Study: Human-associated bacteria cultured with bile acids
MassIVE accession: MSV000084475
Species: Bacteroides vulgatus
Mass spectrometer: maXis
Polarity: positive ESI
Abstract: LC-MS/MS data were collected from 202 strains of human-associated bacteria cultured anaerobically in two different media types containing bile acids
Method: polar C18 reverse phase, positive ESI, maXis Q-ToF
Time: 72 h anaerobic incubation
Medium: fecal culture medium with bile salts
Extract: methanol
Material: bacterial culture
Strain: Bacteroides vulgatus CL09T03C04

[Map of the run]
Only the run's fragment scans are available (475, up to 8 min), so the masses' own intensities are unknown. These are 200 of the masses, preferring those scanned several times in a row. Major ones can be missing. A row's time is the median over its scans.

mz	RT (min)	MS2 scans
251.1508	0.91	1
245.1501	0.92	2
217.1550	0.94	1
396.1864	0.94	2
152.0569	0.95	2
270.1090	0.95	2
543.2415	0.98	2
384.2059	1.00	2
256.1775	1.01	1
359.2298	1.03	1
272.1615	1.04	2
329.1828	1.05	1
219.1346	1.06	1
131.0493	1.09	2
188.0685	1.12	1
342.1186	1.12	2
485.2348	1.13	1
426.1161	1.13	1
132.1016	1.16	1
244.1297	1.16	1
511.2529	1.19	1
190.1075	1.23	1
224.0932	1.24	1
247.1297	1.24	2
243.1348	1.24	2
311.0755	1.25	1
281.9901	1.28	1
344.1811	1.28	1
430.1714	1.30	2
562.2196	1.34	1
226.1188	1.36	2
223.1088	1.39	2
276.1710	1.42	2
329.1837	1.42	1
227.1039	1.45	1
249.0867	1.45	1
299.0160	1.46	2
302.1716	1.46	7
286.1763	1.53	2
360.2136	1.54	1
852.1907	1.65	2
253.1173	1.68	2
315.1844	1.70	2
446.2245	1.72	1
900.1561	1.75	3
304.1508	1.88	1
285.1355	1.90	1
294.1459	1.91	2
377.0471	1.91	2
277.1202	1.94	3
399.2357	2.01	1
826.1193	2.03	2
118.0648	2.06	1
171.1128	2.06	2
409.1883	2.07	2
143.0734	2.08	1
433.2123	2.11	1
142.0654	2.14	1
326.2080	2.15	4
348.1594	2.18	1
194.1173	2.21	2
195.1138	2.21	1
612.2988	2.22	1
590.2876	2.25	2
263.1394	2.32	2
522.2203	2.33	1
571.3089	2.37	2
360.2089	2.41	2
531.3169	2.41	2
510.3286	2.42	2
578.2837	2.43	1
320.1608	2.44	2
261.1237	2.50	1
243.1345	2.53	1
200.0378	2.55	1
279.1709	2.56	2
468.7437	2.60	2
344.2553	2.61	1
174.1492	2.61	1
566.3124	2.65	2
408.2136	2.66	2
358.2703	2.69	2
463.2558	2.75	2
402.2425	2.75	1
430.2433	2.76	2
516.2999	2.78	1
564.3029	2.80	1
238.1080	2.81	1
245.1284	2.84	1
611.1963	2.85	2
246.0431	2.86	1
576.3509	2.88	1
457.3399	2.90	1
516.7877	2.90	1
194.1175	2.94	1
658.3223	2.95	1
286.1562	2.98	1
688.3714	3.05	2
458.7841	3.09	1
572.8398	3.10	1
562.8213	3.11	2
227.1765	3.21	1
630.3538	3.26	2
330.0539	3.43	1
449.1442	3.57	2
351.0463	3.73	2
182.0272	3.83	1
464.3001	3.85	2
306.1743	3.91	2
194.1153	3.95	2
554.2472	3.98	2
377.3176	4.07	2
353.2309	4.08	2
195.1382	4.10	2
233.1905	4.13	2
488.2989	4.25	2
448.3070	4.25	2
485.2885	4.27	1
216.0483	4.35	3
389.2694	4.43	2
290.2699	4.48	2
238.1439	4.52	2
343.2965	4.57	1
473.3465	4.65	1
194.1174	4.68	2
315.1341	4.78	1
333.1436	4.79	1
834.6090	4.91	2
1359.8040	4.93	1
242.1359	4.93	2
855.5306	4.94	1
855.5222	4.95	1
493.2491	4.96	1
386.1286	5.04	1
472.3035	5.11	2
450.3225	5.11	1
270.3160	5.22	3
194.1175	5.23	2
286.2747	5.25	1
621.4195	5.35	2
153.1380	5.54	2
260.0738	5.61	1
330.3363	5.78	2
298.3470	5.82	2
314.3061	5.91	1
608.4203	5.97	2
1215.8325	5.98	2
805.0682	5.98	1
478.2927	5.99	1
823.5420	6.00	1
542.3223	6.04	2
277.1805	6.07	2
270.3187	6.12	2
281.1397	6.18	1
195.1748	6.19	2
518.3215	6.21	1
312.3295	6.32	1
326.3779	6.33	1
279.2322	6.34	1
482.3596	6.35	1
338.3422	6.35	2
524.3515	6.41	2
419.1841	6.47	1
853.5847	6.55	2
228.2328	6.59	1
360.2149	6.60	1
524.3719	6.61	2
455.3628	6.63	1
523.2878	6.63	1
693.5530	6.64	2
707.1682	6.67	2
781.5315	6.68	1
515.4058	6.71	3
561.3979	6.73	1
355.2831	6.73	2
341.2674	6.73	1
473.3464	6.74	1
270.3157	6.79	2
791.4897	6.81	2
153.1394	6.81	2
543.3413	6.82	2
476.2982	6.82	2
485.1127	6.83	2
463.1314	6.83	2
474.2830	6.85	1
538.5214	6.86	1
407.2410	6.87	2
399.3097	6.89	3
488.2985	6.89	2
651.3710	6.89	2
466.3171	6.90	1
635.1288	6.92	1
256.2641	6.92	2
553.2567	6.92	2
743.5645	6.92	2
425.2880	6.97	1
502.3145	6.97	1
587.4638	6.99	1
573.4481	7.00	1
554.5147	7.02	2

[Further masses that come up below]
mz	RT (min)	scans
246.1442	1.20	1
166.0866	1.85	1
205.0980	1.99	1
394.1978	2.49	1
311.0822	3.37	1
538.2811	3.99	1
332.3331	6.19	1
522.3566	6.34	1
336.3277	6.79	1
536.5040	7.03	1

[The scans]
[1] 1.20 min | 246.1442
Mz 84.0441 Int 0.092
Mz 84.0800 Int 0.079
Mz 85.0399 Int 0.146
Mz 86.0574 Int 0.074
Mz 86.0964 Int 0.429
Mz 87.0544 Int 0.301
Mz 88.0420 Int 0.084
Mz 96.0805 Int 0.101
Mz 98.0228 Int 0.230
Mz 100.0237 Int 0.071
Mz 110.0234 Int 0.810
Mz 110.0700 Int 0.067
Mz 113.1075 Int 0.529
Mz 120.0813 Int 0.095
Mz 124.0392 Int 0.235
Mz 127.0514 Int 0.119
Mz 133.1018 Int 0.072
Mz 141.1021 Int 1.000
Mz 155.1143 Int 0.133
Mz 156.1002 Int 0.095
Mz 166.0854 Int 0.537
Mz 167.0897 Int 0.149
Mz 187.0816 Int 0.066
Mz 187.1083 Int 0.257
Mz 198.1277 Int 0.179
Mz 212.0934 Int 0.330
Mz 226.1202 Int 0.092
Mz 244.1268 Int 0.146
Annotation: Tentatively Asn-Leu, CC(C)CC(NC(=O)C(N)CC(N)=O)C(=O)O or a related isomer (C10H19N3O4, [M+H]+). Estimated probability 0.61. Class: Carboxylic acids and derivatives.
Peak assignments:
84.0441 C4H6NO+ (loss of C6H14N2O3)
84.0800 C5H10N+ (loss of C5H10N2O4)
85.0399 C3H5N2O+ (loss of C7H15NO3)
86.0964 C5H12N+ (loss of C5H8N2O4)
87.0544 C3H7N2O+ (loss of C7H13NO3)
96.0805 C6H10N+ (loss of C4H10N2O4)
98.0228 C4H4NO2+ (loss of C6H16N2O2)
110.0234 C5H4NO2+
113.1075 C6H13N2+ (loss of C4H7NO4)
120.0813 C8H10N+
124.0392 C6H6NO2+
141.1021 C7H13N2O+ (loss of C3H7NO3)
166.0854 C9H12NO2+
187.1083 C8H15N2O3+ (loss of C2H5NO)

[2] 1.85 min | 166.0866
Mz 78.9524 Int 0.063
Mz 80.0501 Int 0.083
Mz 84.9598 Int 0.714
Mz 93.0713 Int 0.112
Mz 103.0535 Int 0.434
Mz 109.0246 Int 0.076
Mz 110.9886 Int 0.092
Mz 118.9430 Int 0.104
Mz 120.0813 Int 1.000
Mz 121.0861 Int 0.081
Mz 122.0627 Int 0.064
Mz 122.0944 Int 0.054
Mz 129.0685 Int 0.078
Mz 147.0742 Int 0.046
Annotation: [M+H]+ of C9H11NO2, probably Phenylalanine, NC(Cc1ccccc1)C(=O)O. Estimated probability 0.85. Class: Carboxylic acids and derivatives.
Peak assignments:
80.0501 C5H6N+ (loss of C4H6O2)
103.0535 C8H7+ (loss of CH5NO2)
120.0813 C8H10N+ phenylalanine immonium
Ranked candidates for C9H11NO2 [M+H]+:
Phenylalanine, NC(Cc1ccccc1)C(=O)O (85%)
not listed (15%)

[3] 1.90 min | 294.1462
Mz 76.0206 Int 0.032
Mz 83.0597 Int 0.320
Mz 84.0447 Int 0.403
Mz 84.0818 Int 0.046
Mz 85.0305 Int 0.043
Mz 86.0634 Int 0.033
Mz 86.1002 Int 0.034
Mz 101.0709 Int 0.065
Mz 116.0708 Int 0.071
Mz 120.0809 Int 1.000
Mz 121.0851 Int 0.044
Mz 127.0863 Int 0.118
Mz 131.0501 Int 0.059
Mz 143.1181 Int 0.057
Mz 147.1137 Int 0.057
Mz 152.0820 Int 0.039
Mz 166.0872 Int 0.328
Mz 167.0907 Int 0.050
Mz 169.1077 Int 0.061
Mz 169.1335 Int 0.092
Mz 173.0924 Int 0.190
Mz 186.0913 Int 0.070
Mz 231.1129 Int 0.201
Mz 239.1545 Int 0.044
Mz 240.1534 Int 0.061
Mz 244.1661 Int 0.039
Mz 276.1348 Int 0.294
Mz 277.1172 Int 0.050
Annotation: [M+H]+ of C14H19N3O4; probably Gln-Phe, NC(=O)CCC(N)C(=O)NC(Cc1ccccc1)C(=O)O or a near isomer. Estimated probability 0.72. Class: Carboxylic acids and derivatives.
Peak assignments:
83.0597 C4H7N2+
84.0447 C4H6NO+
101.0709 C4H9N2O+ (loss of C10H11NO3)
116.0708 C5H10NO2+ (loss of C9H10N2O2)
120.0809 C8H10N+ (loss of C6H10N2O4)
127.0863 C6H11N2O+ (loss of C8H9NO3)
131.0501 C9H7O+ (loss of C5H13N3O3)
143.1181 C7H15N2O+ (loss of C7H5NO3)
147.1137 C6H15N2O2+ (loss of C8H5NO2)
166.0872 C9H12NO2+ (loss of C5H8N2O2)
169.1335 C9H17N2O+ (loss of C5H3NO3)
173.0924 C7H13N2O3+ (loss of C7H7NO)
186.0913 C12H12NO+ (loss of C2H8N2O3)
231.1129 C13H15N2O2+ (loss of CH5NO2)
276.1348 C14H18N3O3+ (loss of H2O)
277.1172 C14H17N2O4+ (loss of NH3)

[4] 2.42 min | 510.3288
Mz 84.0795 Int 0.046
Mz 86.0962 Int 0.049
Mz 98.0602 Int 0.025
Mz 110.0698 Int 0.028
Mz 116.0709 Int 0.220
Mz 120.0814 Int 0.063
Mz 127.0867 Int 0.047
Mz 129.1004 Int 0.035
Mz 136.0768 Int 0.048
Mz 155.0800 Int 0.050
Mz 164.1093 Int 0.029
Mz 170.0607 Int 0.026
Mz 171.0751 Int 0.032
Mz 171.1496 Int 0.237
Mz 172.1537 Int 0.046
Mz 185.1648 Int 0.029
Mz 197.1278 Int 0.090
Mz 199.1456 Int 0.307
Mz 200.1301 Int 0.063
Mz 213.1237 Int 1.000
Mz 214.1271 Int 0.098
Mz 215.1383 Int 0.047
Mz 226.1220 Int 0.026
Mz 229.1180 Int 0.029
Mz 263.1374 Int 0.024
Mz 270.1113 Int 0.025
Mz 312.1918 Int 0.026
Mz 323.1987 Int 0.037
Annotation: [M+H]+ of C25H43N5O6; probably CC(C)C(N)C(=O)NC(C(=O)NC(C(=O)N1CCCC1C(=O)N1CCCC1C(=O)O)C(C)C)C(C)C or a near isomer. Estimated probability 0.74. Class: Polypeptides.
Peak assignments:
86.0962 C5H12N+
116.0709 C5H10NO2+
120.0814 C8H10N+
127.0867 C6H11N2O+
171.1496 C9H19N2O+
197.1278 C10H17N2O2+
213.1237 C10H17N2O3+
215.1383 C10H19N2O3+

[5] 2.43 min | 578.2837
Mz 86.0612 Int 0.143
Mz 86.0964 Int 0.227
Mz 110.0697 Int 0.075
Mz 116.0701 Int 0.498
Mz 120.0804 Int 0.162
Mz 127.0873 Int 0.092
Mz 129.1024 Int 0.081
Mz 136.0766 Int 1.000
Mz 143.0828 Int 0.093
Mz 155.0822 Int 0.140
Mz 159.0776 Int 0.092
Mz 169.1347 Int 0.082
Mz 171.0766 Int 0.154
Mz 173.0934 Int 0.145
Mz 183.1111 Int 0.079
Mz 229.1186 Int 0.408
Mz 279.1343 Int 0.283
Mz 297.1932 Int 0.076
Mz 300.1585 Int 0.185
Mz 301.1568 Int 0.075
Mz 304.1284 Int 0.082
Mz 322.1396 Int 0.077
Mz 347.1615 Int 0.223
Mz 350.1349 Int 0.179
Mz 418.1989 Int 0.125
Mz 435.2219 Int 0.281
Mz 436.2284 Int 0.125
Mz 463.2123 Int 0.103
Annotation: Tentatively CC(C)CC(NC(=O)C(CC(=O)O)NC(=O)C(N)Cc1ccc(O)cc1)C(=O)NC(C)C(=O)N1CCCC1C(=O)O or a related isomer (C27H39N5O9, [M+H]+). Estimated probability 0.51. Class: Polypeptides.
Peak assignments:
86.0964 C5H12N+
116.0701 C5H10NO2+
120.0804 C8H10N+
127.0873 C6H11N2O+
129.1024 C6H13N2O+
136.0766 C8H10NO+
155.0822 C7H11N2O2+
171.0766 C7H11N2O3+
229.1186 C10H17N2O4+
279.1343 C14H19N2O4+
297.1932 C14H25N4O3+
300.1585 C18H22NO3+
304.1284 C15H18N3O4+
322.1396 C15H20N3O5+
347.1615 C18H23N2O5+
350.1349 C16H20N3O6+
435.2219 C21H31N4O6+ (loss of C6H9NO3)
436.2284 C18H34N3O9+ (loss of C9H6N2)
463.2123 C26H29N3O5+•

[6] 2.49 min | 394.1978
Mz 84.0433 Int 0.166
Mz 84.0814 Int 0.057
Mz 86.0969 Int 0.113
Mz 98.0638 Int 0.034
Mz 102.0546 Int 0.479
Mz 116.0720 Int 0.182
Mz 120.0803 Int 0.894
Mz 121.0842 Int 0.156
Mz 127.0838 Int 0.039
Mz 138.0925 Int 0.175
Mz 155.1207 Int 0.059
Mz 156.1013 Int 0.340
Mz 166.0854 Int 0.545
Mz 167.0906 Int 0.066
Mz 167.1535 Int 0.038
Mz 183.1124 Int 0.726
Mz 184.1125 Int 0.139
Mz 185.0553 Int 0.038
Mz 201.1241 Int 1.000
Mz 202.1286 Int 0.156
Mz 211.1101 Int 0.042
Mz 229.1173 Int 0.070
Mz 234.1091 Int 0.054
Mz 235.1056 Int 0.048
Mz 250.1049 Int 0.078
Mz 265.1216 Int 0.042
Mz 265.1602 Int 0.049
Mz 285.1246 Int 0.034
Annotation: Level 3: C19H27N3O6 | [M+H]+ | Glu-Val-Phe or isomer | CC(C)C(NC(=O)C(N)CCC(=O)O)C(=O)NC(Cc1ccccc1)C(=O)O. Belongs to Organic Polymers > Polypeptides.
Peak assignments:
84.0814 C5H10N+
86.0969 C5H12N+
102.0546 C4H8NO2+
120.0803 C8H10N+
156.1013 C8H14NO2+
166.0854 C9H12NO2+
183.1124 C9H15N2O2+
184.1125 C13H14N+
201.1241 C9H17N2O3+ (loss of C10H11NO3)
229.1173 C10H17N2O4+ (loss of C9H11NO2)

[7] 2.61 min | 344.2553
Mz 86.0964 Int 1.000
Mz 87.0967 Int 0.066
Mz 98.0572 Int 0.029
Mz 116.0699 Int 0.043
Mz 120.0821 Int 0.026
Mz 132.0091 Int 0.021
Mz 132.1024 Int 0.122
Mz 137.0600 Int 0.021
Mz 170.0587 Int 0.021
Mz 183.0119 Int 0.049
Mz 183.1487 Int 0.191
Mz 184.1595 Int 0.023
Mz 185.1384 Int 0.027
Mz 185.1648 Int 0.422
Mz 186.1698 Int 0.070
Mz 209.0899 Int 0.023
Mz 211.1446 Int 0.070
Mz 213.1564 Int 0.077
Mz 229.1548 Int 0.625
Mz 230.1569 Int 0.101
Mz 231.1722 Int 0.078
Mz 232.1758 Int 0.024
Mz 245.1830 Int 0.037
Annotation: Tentatively Leu-Val-Ile, CCC(C)C(NC(=O)C(NC(=O)C(N)CC(C)C)C(C)C)C(=O)O or a related isomer (C17H33N3O4, [M+H]+). Estimated probability 0.51.
Peak assignments:
86.0964 C5H12N+
116.0699 C5H10NO2+
132.1024 C6H14NO2+
183.1487 C10H19N2O+ (loss of C7H15NO3)
185.1648 C10H21N2O+ (loss of C7H13NO3)
211.1446 C11H19N2O2+ (loss of C6H15NO2)
229.1548 C11H21N2O3+ (loss of C6H13NO)

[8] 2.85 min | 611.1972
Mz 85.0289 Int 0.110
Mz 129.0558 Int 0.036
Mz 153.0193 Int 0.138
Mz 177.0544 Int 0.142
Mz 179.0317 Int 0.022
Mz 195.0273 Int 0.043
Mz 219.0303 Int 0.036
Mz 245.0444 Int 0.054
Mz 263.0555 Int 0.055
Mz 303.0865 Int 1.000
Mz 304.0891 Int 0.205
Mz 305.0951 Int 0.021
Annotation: Tentatively Hesperidin, COc1ccc(C2CC(=O)c3c(O)cc(OC4OC(COC5OC(C)C(O)C(O)C5O)C(O)C(O)C4O)cc3O2)cc1O or a related isomer (C28H34O15, [M+H]+). Estimated probability 0.52. Class: Flavonoids.
Peak assignments:
85.0289 C4H5O2+
177.0544 C10H9O3+
245.0444 C13H9O5+
263.0555 C13H11O6+
303.0865 C16H15O6+

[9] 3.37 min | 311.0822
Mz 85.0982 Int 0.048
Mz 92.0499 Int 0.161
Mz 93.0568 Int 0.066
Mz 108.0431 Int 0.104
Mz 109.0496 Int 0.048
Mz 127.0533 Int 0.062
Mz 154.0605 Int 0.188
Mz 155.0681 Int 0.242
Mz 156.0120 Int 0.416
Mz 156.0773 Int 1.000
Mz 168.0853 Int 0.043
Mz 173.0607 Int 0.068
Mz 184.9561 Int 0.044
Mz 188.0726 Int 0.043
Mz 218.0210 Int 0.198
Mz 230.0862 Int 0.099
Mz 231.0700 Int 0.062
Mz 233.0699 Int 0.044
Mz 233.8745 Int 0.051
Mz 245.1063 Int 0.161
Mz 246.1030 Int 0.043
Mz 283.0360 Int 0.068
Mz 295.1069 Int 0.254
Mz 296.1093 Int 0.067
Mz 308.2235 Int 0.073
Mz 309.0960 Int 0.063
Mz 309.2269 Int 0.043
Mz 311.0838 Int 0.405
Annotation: [M+H]+ of C12H14N4O4S. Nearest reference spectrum Sulfadimethoxine, COc1cc(NS(=O)(=O)c2ccc(N)cc2)nc(OC)n1; the fit is partial, so an isomer is as likely. The spectrum does not separate it from Sulfadoxine (COc1ncnc(NS(=O)(=O)c2ccc(N)cc2)c1OC). Belongs to Benzenoids / Benzene and substituted derivatives.
Peak assignments:
92.0499 C6H6N+
108.0431 C4H4N4+•
127.0533 C10H7+ (loss of C2H8N4O4S)
154.0605 C6H8N3O2+ (loss of C6H7NO2S)
155.0681 C6H9N3O2+•
156.0120 C6H6NO2S+ (loss of C6H9N3O2)
156.0773 C6H10N3O2+ (loss of C6H5NO2S)
311.0838 precursor

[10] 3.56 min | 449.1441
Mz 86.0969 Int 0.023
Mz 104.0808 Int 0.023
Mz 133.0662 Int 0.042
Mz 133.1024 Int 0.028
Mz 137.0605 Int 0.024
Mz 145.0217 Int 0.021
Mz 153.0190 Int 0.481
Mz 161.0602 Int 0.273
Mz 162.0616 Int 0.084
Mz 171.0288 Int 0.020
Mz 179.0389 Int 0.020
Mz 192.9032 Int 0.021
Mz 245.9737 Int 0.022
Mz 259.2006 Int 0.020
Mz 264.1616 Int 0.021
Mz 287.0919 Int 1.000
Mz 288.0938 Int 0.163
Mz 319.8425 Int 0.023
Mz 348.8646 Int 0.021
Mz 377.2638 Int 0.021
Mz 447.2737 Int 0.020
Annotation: Tentatively Isosakuranin, COc1ccc(C2CC(=O)c3c(O)cc(OC4OC(CO)C(O)C(O)C4O)cc3O2)cc1 or a related isomer (C22H24O10, [M+H]+). This scan alone may not settle the call. Estimated probability 0.59.
Peak assignments:
153.0190 C7H5O4+
161.0602 C10H9O2+
287.0919 C16H15O5+ (loss of C6H10O5)
Ranked candidates for C22H24O10 [M+H]+:
Isosakuranin, COc1ccc(C2CC(=O)c3c(O)cc(OC4OC(CO)C(O)C(O)C4O)cc3O2)cc1 (19%)
not listed (81%)

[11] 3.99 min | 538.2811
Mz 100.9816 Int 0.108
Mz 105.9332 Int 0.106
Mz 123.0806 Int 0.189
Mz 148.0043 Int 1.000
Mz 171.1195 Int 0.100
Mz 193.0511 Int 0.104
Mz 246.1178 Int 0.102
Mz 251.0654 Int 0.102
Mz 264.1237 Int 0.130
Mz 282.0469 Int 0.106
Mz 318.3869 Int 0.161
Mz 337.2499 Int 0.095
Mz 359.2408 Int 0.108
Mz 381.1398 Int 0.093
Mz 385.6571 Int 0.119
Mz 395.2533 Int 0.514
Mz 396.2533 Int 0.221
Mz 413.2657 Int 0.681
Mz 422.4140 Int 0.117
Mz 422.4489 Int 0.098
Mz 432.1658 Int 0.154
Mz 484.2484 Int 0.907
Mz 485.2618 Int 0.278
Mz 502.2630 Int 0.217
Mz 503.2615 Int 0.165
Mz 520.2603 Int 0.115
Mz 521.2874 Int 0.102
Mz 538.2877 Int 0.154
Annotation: Tentatively Taurocholic acid, CC(CCC(=O)NCCS(=O)(=O)O)C1CCC2C3C(O)CC4CC(O)CCC4(C)C3CC(O)C12C or a related isomer (C26H45NO7S, [M+Na]+). Estimated probability 0.58. Class: Steroids and steroid derivatives.
Peak assignments:
123.0806 C8H11O+
148.0043 C2H7NNaO3S+
171.1195 C10H19S+
193.0511 C13H7NO+•
264.1237 C14H18NO4+
337.2499 C22H34NaO+
413.2657 C24H38NaO4+ (loss of C2H7NO3S)

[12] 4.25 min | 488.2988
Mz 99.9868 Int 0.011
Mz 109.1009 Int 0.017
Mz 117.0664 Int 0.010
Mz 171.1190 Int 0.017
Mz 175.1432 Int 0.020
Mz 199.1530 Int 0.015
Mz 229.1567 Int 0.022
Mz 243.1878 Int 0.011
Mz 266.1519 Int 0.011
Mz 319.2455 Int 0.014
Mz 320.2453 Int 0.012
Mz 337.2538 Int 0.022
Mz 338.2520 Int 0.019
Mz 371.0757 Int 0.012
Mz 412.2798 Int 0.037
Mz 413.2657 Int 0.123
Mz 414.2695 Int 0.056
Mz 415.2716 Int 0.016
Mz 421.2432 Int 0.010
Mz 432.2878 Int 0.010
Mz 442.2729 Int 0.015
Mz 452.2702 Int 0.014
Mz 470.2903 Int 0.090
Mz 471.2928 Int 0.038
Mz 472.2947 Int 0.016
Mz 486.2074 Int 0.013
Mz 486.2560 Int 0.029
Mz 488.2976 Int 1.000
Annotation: Tentatively glycocholic acid, CC(CCC(=O)NCC(=O)O)C1CCC2C3C(O)CC4CC(O)CCC4(C)C3CC(O)C12C or a related isomer (C26H43NO6, [M+Na]+). Estimated probability 0.58. Class: Steroids and steroid derivatives.
Peak assignments:
109.1009 C8H13+
229.1567 C14H22NaO+
266.1519 C16H21NNaO+
337.2538 C24H33O+
338.2520 C16H36NO6+ (loss of C10H7Na)
413.2657 C24H38NaO4+ (loss of C2H5NO2)
470.2903 C26H41NNaO5+ (loss of H2O)
488.2976 precursor

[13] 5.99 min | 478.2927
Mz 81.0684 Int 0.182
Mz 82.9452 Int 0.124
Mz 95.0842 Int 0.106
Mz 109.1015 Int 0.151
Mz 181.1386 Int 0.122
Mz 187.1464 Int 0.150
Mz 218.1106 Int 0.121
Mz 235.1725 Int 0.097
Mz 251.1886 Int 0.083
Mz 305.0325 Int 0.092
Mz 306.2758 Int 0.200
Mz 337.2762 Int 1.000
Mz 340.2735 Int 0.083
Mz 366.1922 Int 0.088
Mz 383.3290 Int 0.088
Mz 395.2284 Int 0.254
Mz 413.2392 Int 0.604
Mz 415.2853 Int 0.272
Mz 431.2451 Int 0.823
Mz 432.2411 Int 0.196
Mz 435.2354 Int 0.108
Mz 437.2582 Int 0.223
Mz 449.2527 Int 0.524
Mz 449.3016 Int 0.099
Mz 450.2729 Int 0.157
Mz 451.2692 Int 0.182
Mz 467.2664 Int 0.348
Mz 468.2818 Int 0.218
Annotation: Fragments are those of a lysophosphatidylethanolamine. Mass fits LPE 18:2, C23H44NO7P, as [M+H]+.
Peak assignments:
109.1015 C8H13+
431.2451 C21H38NO6P+•

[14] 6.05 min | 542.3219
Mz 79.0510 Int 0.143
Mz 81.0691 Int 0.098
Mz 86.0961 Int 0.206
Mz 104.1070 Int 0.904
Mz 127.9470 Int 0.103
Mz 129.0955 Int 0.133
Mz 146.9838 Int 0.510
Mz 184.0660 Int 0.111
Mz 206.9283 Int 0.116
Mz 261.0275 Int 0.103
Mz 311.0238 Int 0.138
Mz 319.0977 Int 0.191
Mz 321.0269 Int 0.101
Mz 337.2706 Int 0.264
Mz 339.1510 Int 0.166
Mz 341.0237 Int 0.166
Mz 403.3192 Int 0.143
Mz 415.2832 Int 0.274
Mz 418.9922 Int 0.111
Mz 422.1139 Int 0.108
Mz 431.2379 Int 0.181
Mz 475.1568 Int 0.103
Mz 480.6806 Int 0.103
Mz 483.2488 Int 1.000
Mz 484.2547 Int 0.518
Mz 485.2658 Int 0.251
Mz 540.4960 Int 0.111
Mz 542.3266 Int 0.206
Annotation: A weak lead: LPC 18:2, C26H50NO7P, [M+Na]+. Estimated probability 0.58.
Peak assignments:
81.0691 C6H9+
86.0961 C5H12N+
104.1070 C5H14NO+
146.9838 C4H4O4P+
337.2706 C19H38NaO3+
403.3192 C24H44NaO3+ (loss of C2H6NO4P)
483.2488 C23H41NaO7P+ (loss of C3H9N)
485.2658 C23H43NaO7P+ (loss of C3H7N)
542.3266 precursor

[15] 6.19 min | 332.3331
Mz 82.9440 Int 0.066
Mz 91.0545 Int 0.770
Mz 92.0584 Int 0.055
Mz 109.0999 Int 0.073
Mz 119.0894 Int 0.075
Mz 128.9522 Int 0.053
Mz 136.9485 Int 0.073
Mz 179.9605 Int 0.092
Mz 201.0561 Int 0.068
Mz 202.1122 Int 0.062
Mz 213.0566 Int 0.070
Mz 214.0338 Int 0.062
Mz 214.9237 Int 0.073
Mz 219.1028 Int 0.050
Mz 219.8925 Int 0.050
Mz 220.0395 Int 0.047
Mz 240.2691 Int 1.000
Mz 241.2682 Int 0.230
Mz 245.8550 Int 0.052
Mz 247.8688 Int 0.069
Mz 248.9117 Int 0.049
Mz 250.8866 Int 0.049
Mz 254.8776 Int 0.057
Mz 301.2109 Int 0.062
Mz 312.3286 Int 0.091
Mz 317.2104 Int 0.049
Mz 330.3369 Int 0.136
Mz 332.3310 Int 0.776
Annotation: Tentatively Benzyl-dimethyl-tetradecylammonium, CCCCCCCCCCCCCC[N+](C)(C)Cc1ccccc1 or a related isomer (C23H42N, [M]+). Estimated probability 0.56. Class: Benzene and substituted derivatives.
Peak assignments:
91.0545 C7H7+
240.2691 C16H34N+ (loss of C7H8)
332.3310 precursor

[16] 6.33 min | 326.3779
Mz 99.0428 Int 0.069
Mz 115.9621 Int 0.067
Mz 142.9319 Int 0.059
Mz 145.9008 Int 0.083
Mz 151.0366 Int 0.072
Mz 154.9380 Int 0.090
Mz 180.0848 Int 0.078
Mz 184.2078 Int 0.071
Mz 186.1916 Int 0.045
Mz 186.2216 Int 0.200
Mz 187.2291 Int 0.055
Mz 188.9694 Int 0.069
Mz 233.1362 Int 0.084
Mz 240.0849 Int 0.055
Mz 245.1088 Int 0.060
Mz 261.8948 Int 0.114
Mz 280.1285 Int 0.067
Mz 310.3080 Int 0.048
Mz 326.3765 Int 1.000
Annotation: Tentatively Didecyl-dimethylammonium, CCCCCCCCCC[N+](C)(C)CCCCCCCCCC or a related isomer (C22H48N, [M]+).

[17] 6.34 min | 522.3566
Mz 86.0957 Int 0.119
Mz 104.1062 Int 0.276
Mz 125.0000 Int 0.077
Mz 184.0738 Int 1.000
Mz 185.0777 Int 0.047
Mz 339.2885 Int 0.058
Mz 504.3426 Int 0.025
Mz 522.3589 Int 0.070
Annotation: Lipid: LPC 18:1 (C26H52NO7P, [M+H]+).
Peak assignments:
86.0957 C5H12N+
104.1062 C5H14NO+
125.0000 C2H6O4P+
184.0738 C5H15NO4P+
339.2885 C21H39O3+ (loss of C5H14NO4P)
522.3589 precursor

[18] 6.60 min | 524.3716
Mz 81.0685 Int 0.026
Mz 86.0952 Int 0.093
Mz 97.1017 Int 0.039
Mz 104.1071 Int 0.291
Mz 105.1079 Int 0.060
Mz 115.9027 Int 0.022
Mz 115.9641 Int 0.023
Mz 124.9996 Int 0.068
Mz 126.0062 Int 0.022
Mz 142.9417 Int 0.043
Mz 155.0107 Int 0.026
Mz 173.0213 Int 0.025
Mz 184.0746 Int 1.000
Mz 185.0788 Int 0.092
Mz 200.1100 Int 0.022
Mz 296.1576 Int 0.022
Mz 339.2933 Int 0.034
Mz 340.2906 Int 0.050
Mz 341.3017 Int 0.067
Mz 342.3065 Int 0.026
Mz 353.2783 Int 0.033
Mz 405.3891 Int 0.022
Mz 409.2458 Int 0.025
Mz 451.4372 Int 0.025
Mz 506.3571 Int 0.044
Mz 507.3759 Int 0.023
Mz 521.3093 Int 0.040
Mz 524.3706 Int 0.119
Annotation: [M+H]+ of LPC 18:0, C26H54NO7P (rule-based lipid annotation). Branching and the place of the chain on the backbone are not determined.
Peak assignments:
104.1071 C5H14NO+
124.9996 C2H6O4P+
524.3706 precursor

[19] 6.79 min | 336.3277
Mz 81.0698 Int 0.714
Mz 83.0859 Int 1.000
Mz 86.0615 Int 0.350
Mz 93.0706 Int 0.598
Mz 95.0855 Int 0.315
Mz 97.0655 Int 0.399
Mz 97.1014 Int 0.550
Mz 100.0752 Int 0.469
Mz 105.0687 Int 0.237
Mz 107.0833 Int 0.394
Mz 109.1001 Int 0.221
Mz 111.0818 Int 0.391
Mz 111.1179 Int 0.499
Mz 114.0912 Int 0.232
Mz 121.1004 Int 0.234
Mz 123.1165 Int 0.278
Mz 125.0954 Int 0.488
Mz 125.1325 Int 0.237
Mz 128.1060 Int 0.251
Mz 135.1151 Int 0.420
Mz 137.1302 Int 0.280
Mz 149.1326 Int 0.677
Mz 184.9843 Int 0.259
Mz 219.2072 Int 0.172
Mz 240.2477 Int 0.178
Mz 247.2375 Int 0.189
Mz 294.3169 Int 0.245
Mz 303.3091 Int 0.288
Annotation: A weak lead: FA 22:2 amide, C22H41NO, [M+H]+. This scan alone may not settle the call. Estimated probability 0.53.
Peak assignments:
81.0698 C6H9+
83.0859 C6H11+
93.0706 C7H9+
95.0855 C7H11+
97.0655 C6H9O+
97.1014 C7H13+
100.0752 C5H10NO+
114.0912 C6H12NO+
121.1004 C9H13+
123.1165 C9H15+
125.0954 C8H13O+
125.1325 C9H17+
149.1326 C11H17+ (loss of C11H25NO)
294.3169 C20H40N+ (loss of C2H2O)

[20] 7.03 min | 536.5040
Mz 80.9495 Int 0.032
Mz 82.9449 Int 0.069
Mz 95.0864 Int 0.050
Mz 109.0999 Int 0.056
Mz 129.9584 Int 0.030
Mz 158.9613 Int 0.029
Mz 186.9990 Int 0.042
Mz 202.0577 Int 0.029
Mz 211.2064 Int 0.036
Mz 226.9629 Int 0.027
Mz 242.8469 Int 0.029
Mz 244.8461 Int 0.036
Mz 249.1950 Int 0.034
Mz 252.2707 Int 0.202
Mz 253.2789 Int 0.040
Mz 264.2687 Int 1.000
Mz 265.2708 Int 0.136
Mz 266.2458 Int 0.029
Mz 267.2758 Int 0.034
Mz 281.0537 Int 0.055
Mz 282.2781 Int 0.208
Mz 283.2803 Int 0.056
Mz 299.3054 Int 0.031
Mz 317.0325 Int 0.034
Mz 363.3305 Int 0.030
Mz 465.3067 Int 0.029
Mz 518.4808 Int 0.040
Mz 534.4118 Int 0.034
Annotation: Lipid: Cer 18:1;O2/16:1 (C34H65NO3, [M+H]+).
Peak assignments:
95.0864 C7H11+
264.2687 C18H34N+
282.2781 C18H36NO+

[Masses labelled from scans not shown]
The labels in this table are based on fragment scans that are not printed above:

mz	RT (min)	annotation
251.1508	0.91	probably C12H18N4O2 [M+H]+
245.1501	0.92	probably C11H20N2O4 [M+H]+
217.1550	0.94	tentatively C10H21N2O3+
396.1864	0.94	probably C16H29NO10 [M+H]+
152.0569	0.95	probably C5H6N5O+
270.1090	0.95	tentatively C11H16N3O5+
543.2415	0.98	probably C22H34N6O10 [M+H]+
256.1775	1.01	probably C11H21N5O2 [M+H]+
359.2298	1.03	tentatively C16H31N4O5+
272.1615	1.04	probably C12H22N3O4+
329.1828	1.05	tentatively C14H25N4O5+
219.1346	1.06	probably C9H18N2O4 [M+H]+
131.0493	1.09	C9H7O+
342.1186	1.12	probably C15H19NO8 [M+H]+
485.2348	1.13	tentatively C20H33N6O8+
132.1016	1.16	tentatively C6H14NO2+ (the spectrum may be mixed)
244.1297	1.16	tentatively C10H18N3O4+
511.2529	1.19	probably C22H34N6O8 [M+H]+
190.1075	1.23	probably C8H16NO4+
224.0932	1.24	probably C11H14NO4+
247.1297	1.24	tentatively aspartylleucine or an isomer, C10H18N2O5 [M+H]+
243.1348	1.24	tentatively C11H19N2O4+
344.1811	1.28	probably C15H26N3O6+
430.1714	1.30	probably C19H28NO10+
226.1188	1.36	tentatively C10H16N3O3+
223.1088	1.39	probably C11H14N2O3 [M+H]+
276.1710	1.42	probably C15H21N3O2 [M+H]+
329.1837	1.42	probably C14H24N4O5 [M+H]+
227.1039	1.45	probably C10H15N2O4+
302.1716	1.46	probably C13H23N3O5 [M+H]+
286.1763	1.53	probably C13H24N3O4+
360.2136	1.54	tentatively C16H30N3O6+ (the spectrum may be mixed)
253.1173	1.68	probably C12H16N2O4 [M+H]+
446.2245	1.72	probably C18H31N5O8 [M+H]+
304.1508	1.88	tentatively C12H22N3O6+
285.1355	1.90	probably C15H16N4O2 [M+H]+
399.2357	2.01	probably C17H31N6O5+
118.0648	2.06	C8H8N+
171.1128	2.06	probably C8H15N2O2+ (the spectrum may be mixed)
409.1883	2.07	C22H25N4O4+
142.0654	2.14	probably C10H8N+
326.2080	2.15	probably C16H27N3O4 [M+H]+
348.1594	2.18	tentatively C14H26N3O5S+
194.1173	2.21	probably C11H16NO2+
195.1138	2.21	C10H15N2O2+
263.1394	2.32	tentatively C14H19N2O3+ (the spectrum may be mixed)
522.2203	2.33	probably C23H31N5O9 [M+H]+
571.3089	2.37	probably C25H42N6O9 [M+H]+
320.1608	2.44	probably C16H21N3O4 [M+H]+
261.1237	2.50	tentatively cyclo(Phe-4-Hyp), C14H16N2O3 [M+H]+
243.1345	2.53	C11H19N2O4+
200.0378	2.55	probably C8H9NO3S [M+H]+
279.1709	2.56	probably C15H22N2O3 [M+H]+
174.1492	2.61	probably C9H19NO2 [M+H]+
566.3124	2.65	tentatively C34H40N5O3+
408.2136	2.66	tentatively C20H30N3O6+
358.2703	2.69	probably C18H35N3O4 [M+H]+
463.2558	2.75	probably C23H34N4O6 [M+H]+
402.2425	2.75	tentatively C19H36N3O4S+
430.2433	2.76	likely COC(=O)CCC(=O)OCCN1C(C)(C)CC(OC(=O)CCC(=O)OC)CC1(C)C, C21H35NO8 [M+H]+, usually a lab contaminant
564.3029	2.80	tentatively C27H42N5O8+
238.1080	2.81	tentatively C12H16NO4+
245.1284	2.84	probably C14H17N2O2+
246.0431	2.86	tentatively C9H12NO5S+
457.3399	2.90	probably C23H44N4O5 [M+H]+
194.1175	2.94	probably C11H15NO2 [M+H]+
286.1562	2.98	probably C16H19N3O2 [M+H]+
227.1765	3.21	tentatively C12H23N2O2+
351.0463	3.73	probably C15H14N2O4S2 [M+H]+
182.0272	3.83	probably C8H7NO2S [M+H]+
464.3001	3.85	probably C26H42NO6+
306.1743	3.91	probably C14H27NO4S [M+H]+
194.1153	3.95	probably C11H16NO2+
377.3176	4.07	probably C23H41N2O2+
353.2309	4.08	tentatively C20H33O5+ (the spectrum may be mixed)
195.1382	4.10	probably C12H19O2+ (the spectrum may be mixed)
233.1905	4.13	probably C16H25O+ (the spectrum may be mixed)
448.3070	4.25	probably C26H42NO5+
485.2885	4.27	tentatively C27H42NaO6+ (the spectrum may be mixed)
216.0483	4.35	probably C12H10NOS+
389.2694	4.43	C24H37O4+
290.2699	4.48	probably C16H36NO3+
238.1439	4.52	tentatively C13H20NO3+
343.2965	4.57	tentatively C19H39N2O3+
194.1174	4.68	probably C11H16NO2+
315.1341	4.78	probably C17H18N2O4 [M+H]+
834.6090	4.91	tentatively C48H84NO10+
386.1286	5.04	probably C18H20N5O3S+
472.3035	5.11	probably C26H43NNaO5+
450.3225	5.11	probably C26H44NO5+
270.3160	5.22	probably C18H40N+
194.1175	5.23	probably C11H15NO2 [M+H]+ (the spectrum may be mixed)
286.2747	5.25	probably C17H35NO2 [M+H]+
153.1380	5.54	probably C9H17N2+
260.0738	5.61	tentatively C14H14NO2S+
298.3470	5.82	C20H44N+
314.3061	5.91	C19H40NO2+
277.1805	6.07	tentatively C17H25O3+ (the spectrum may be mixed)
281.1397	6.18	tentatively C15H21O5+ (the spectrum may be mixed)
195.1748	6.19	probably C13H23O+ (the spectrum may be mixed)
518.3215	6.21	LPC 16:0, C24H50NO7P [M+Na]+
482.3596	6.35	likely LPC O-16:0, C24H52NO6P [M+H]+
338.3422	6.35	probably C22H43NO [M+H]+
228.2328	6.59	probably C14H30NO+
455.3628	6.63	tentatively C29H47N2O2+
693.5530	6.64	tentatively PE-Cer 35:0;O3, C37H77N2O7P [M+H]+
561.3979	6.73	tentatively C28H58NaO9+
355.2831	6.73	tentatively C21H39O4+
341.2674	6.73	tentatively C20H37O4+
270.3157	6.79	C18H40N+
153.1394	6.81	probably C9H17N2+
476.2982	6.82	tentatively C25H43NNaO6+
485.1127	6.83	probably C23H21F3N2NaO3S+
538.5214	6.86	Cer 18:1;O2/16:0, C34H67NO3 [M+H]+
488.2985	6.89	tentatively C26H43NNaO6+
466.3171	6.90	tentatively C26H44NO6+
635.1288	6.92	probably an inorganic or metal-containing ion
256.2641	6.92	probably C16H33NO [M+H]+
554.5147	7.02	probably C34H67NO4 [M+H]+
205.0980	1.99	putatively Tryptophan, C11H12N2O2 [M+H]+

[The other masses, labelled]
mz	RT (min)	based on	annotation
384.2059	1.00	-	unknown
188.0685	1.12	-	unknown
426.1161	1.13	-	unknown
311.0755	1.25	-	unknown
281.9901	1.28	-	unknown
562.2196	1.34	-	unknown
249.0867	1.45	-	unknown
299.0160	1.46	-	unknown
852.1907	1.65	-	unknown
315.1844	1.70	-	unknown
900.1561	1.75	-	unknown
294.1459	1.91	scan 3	likely Gln-Phe or an isomer, C14H19N3O4 [M+H]+
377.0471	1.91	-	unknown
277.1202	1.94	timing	probably [M+H-NH3]+ of the molecule that gives 294.1459 (likely Gln-Phe or an isomer)
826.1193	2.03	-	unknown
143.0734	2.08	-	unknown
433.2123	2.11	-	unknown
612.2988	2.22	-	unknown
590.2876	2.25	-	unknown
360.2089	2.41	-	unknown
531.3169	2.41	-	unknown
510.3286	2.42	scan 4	likely CC(C)C(N)C(=O)NC(C(=O)NC(C(=O)N1CCCC1C(=O)N1CCCC1C(=O)O)C(C)C)C(C)C or an isomer, C25H43N5O6 [M+H]+
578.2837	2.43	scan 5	tentatively CC(C)CC(NC(=O)C(CC(=O)O)NC(=O)C(N)Cc1ccc(O)cc1)C(=O)NC(C)C(=O)N1CCCC1C(=O)O or an isomer, C27H39N5O9 [M+H]+
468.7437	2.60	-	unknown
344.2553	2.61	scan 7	tentatively Leu-Val-Ile or an isomer, C17H33N3O4 [M+H]+
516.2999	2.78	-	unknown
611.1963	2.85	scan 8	tentatively Hesperidin or an isomer, C28H34O15 [M+H]+
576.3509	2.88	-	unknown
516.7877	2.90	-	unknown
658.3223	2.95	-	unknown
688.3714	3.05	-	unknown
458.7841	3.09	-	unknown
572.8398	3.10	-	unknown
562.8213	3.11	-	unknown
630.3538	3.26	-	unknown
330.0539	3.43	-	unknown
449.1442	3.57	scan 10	tentatively Isosakuranin or an isomer, C22H24O10 [M+H]+
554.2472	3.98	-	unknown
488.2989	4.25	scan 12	tentatively glycocholic acid or an isomer, C26H43NO6 [M+Na]+
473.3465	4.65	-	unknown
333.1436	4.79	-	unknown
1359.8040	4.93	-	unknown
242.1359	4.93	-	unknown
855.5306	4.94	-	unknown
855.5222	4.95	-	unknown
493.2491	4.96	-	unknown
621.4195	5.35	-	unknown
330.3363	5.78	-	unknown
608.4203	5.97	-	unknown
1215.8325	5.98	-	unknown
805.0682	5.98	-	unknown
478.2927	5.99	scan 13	LPE 18:2, C23H44NO7P [M+H]+
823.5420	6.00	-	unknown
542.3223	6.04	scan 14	tentatively LPC 18:2, C26H50NO7P [M+Na]+
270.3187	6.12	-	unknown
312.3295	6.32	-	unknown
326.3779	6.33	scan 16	tentatively Didecyl-dimethylammonium or an isomer, C22H48N [M]+, usually a lab contaminant
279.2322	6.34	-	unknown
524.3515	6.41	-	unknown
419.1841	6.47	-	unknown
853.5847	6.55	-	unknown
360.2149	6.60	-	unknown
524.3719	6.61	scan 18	LPC 18:0, C26H54NO7P [M+H]+
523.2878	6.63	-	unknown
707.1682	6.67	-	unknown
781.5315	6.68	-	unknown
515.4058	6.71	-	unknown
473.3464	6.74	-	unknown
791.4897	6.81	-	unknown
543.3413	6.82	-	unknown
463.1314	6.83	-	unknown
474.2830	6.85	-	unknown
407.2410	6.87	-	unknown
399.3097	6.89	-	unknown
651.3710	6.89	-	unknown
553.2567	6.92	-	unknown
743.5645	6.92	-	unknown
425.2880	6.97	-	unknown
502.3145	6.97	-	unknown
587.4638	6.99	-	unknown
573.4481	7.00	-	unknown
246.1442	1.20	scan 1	tentatively Asn-Leu or an isomer, C10H19N3O4 [M+H]+
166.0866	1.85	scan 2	likely Phenylalanine, C9H11NO2 [M+H]+
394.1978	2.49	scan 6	tentatively Glu-Val-Phe or an isomer, C19H27N3O6 [M+H]+
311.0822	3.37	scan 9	tentatively Sulfadimethoxine or an isomer, C12H14N4O4S [M+H]+, often an added standard
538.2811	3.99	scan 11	tentatively Taurocholic acid or an isomer, C26H45NO7S [M+Na]+
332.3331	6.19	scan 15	tentatively Benzyl-dimethyl-tetradecylammonium or an isomer, C23H42N [M]+, usually a lab contaminant
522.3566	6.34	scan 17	LPC 18:1, C26H52NO7P [M+H]+
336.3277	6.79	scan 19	tentatively FA 22:2 amide, C22H41NO [M+H]+, usually a lab contaminant
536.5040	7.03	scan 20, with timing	Cer 18:1;O2/16:1, C34H65NO3 [M+H]+, though it may just be [M+H-H2O]+ of the molecule that gives 554.5147 (C34H67NO4)

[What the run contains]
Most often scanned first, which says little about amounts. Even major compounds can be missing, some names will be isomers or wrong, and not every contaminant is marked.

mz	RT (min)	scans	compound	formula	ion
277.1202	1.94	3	likely Gln-Phe or an isomer	C14H19N3O4	probably [M+H-NH3]+
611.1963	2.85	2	tentatively Hesperidin or an isomer	C28H34O15	[M+H]+
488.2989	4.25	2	tentatively glycocholic acid or an isomer	C26H43NO6	[M+Na]+
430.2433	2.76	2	likely COC(=O)CCC(=O)OCCN1C(C)(C)CC(OC(=O)CCC(=O)OC)CC1(C)C, usually a lab contaminant	C21H35NO8	[M+H]+
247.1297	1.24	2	tentatively aspartylleucine or an isomer	C10H18N2O5	[M+H]+
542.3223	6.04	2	tentatively LPC 18:2	C26H50NO7P	[M+Na]+
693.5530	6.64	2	tentatively PE-Cer 35:0;O3	C37H77N2O7P	[M+H]+
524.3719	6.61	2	LPC 18:0	C26H54NO7P	[M+H]+
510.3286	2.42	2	likely CC(C)C(N)C(=O)NC(C(=O)NC(C(=O)N1CCCC1C(=O)N1CCCC1C(=O)O)C(C)C)C(C)C or an isomer	C25H43N5O6	[M+H]+
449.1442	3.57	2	tentatively Isosakuranin or an isomer	C22H24O10	[M+H]+
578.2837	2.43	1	tentatively CC(C)CC(NC(=O)C(CC(=O)O)NC(=O)C(N)Cc1ccc(O)cc1)C(=O)NC(C)C(=O)N1CCCC1C(=O)O or an isomer	C27H39N5O9	[M+H]+
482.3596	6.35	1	likely LPC O-16:0	C24H52NO6P	[M+H]+
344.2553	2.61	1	tentatively Leu-Val-Ile or an isomer	C17H33N3O4	[M+H]+
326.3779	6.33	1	tentatively Didecyl-dimethylammonium or an isomer, usually a lab contaminant	C22H48N	[M]+
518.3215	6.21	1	LPC 16:0	C24H50NO7P	[M+Na]+
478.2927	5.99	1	LPE 18:2	C23H44NO7P	[M+H]+
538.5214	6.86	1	Cer 18:1;O2/16:0	C34H67NO3	[M+H]+
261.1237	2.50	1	tentatively cyclo(Phe-4-Hyp)	C14H16N2O3	[M+H]+
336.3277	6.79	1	tentatively FA 22:2 amide, usually a lab contaminant	C22H41NO	[M+H]+
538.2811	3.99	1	tentatively Taurocholic acid or an isomer	C26H45NO7S	[M+Na]+
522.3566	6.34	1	LPC 18:1	C26H52NO7P	[M+H]+
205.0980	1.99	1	putatively Tryptophan	C11H12N2O2	[M+H]+
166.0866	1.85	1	likely Phenylalanine	C9H11NO2	[M+H]+
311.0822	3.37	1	tentatively Sulfadimethoxine or an isomer, often an added standard	C12H14N4O4S	[M+H]+
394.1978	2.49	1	tentatively Glu-Val-Phe or an isomer	C19H27N3O6	[M+H]+
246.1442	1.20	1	tentatively Asn-Leu or an isomer	C10H19N3O4	[M+H]+
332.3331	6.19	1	tentatively Benzyl-dimethyl-tetradecylammonium or an isomer, usually a lab contaminant	C23H42N	[M]+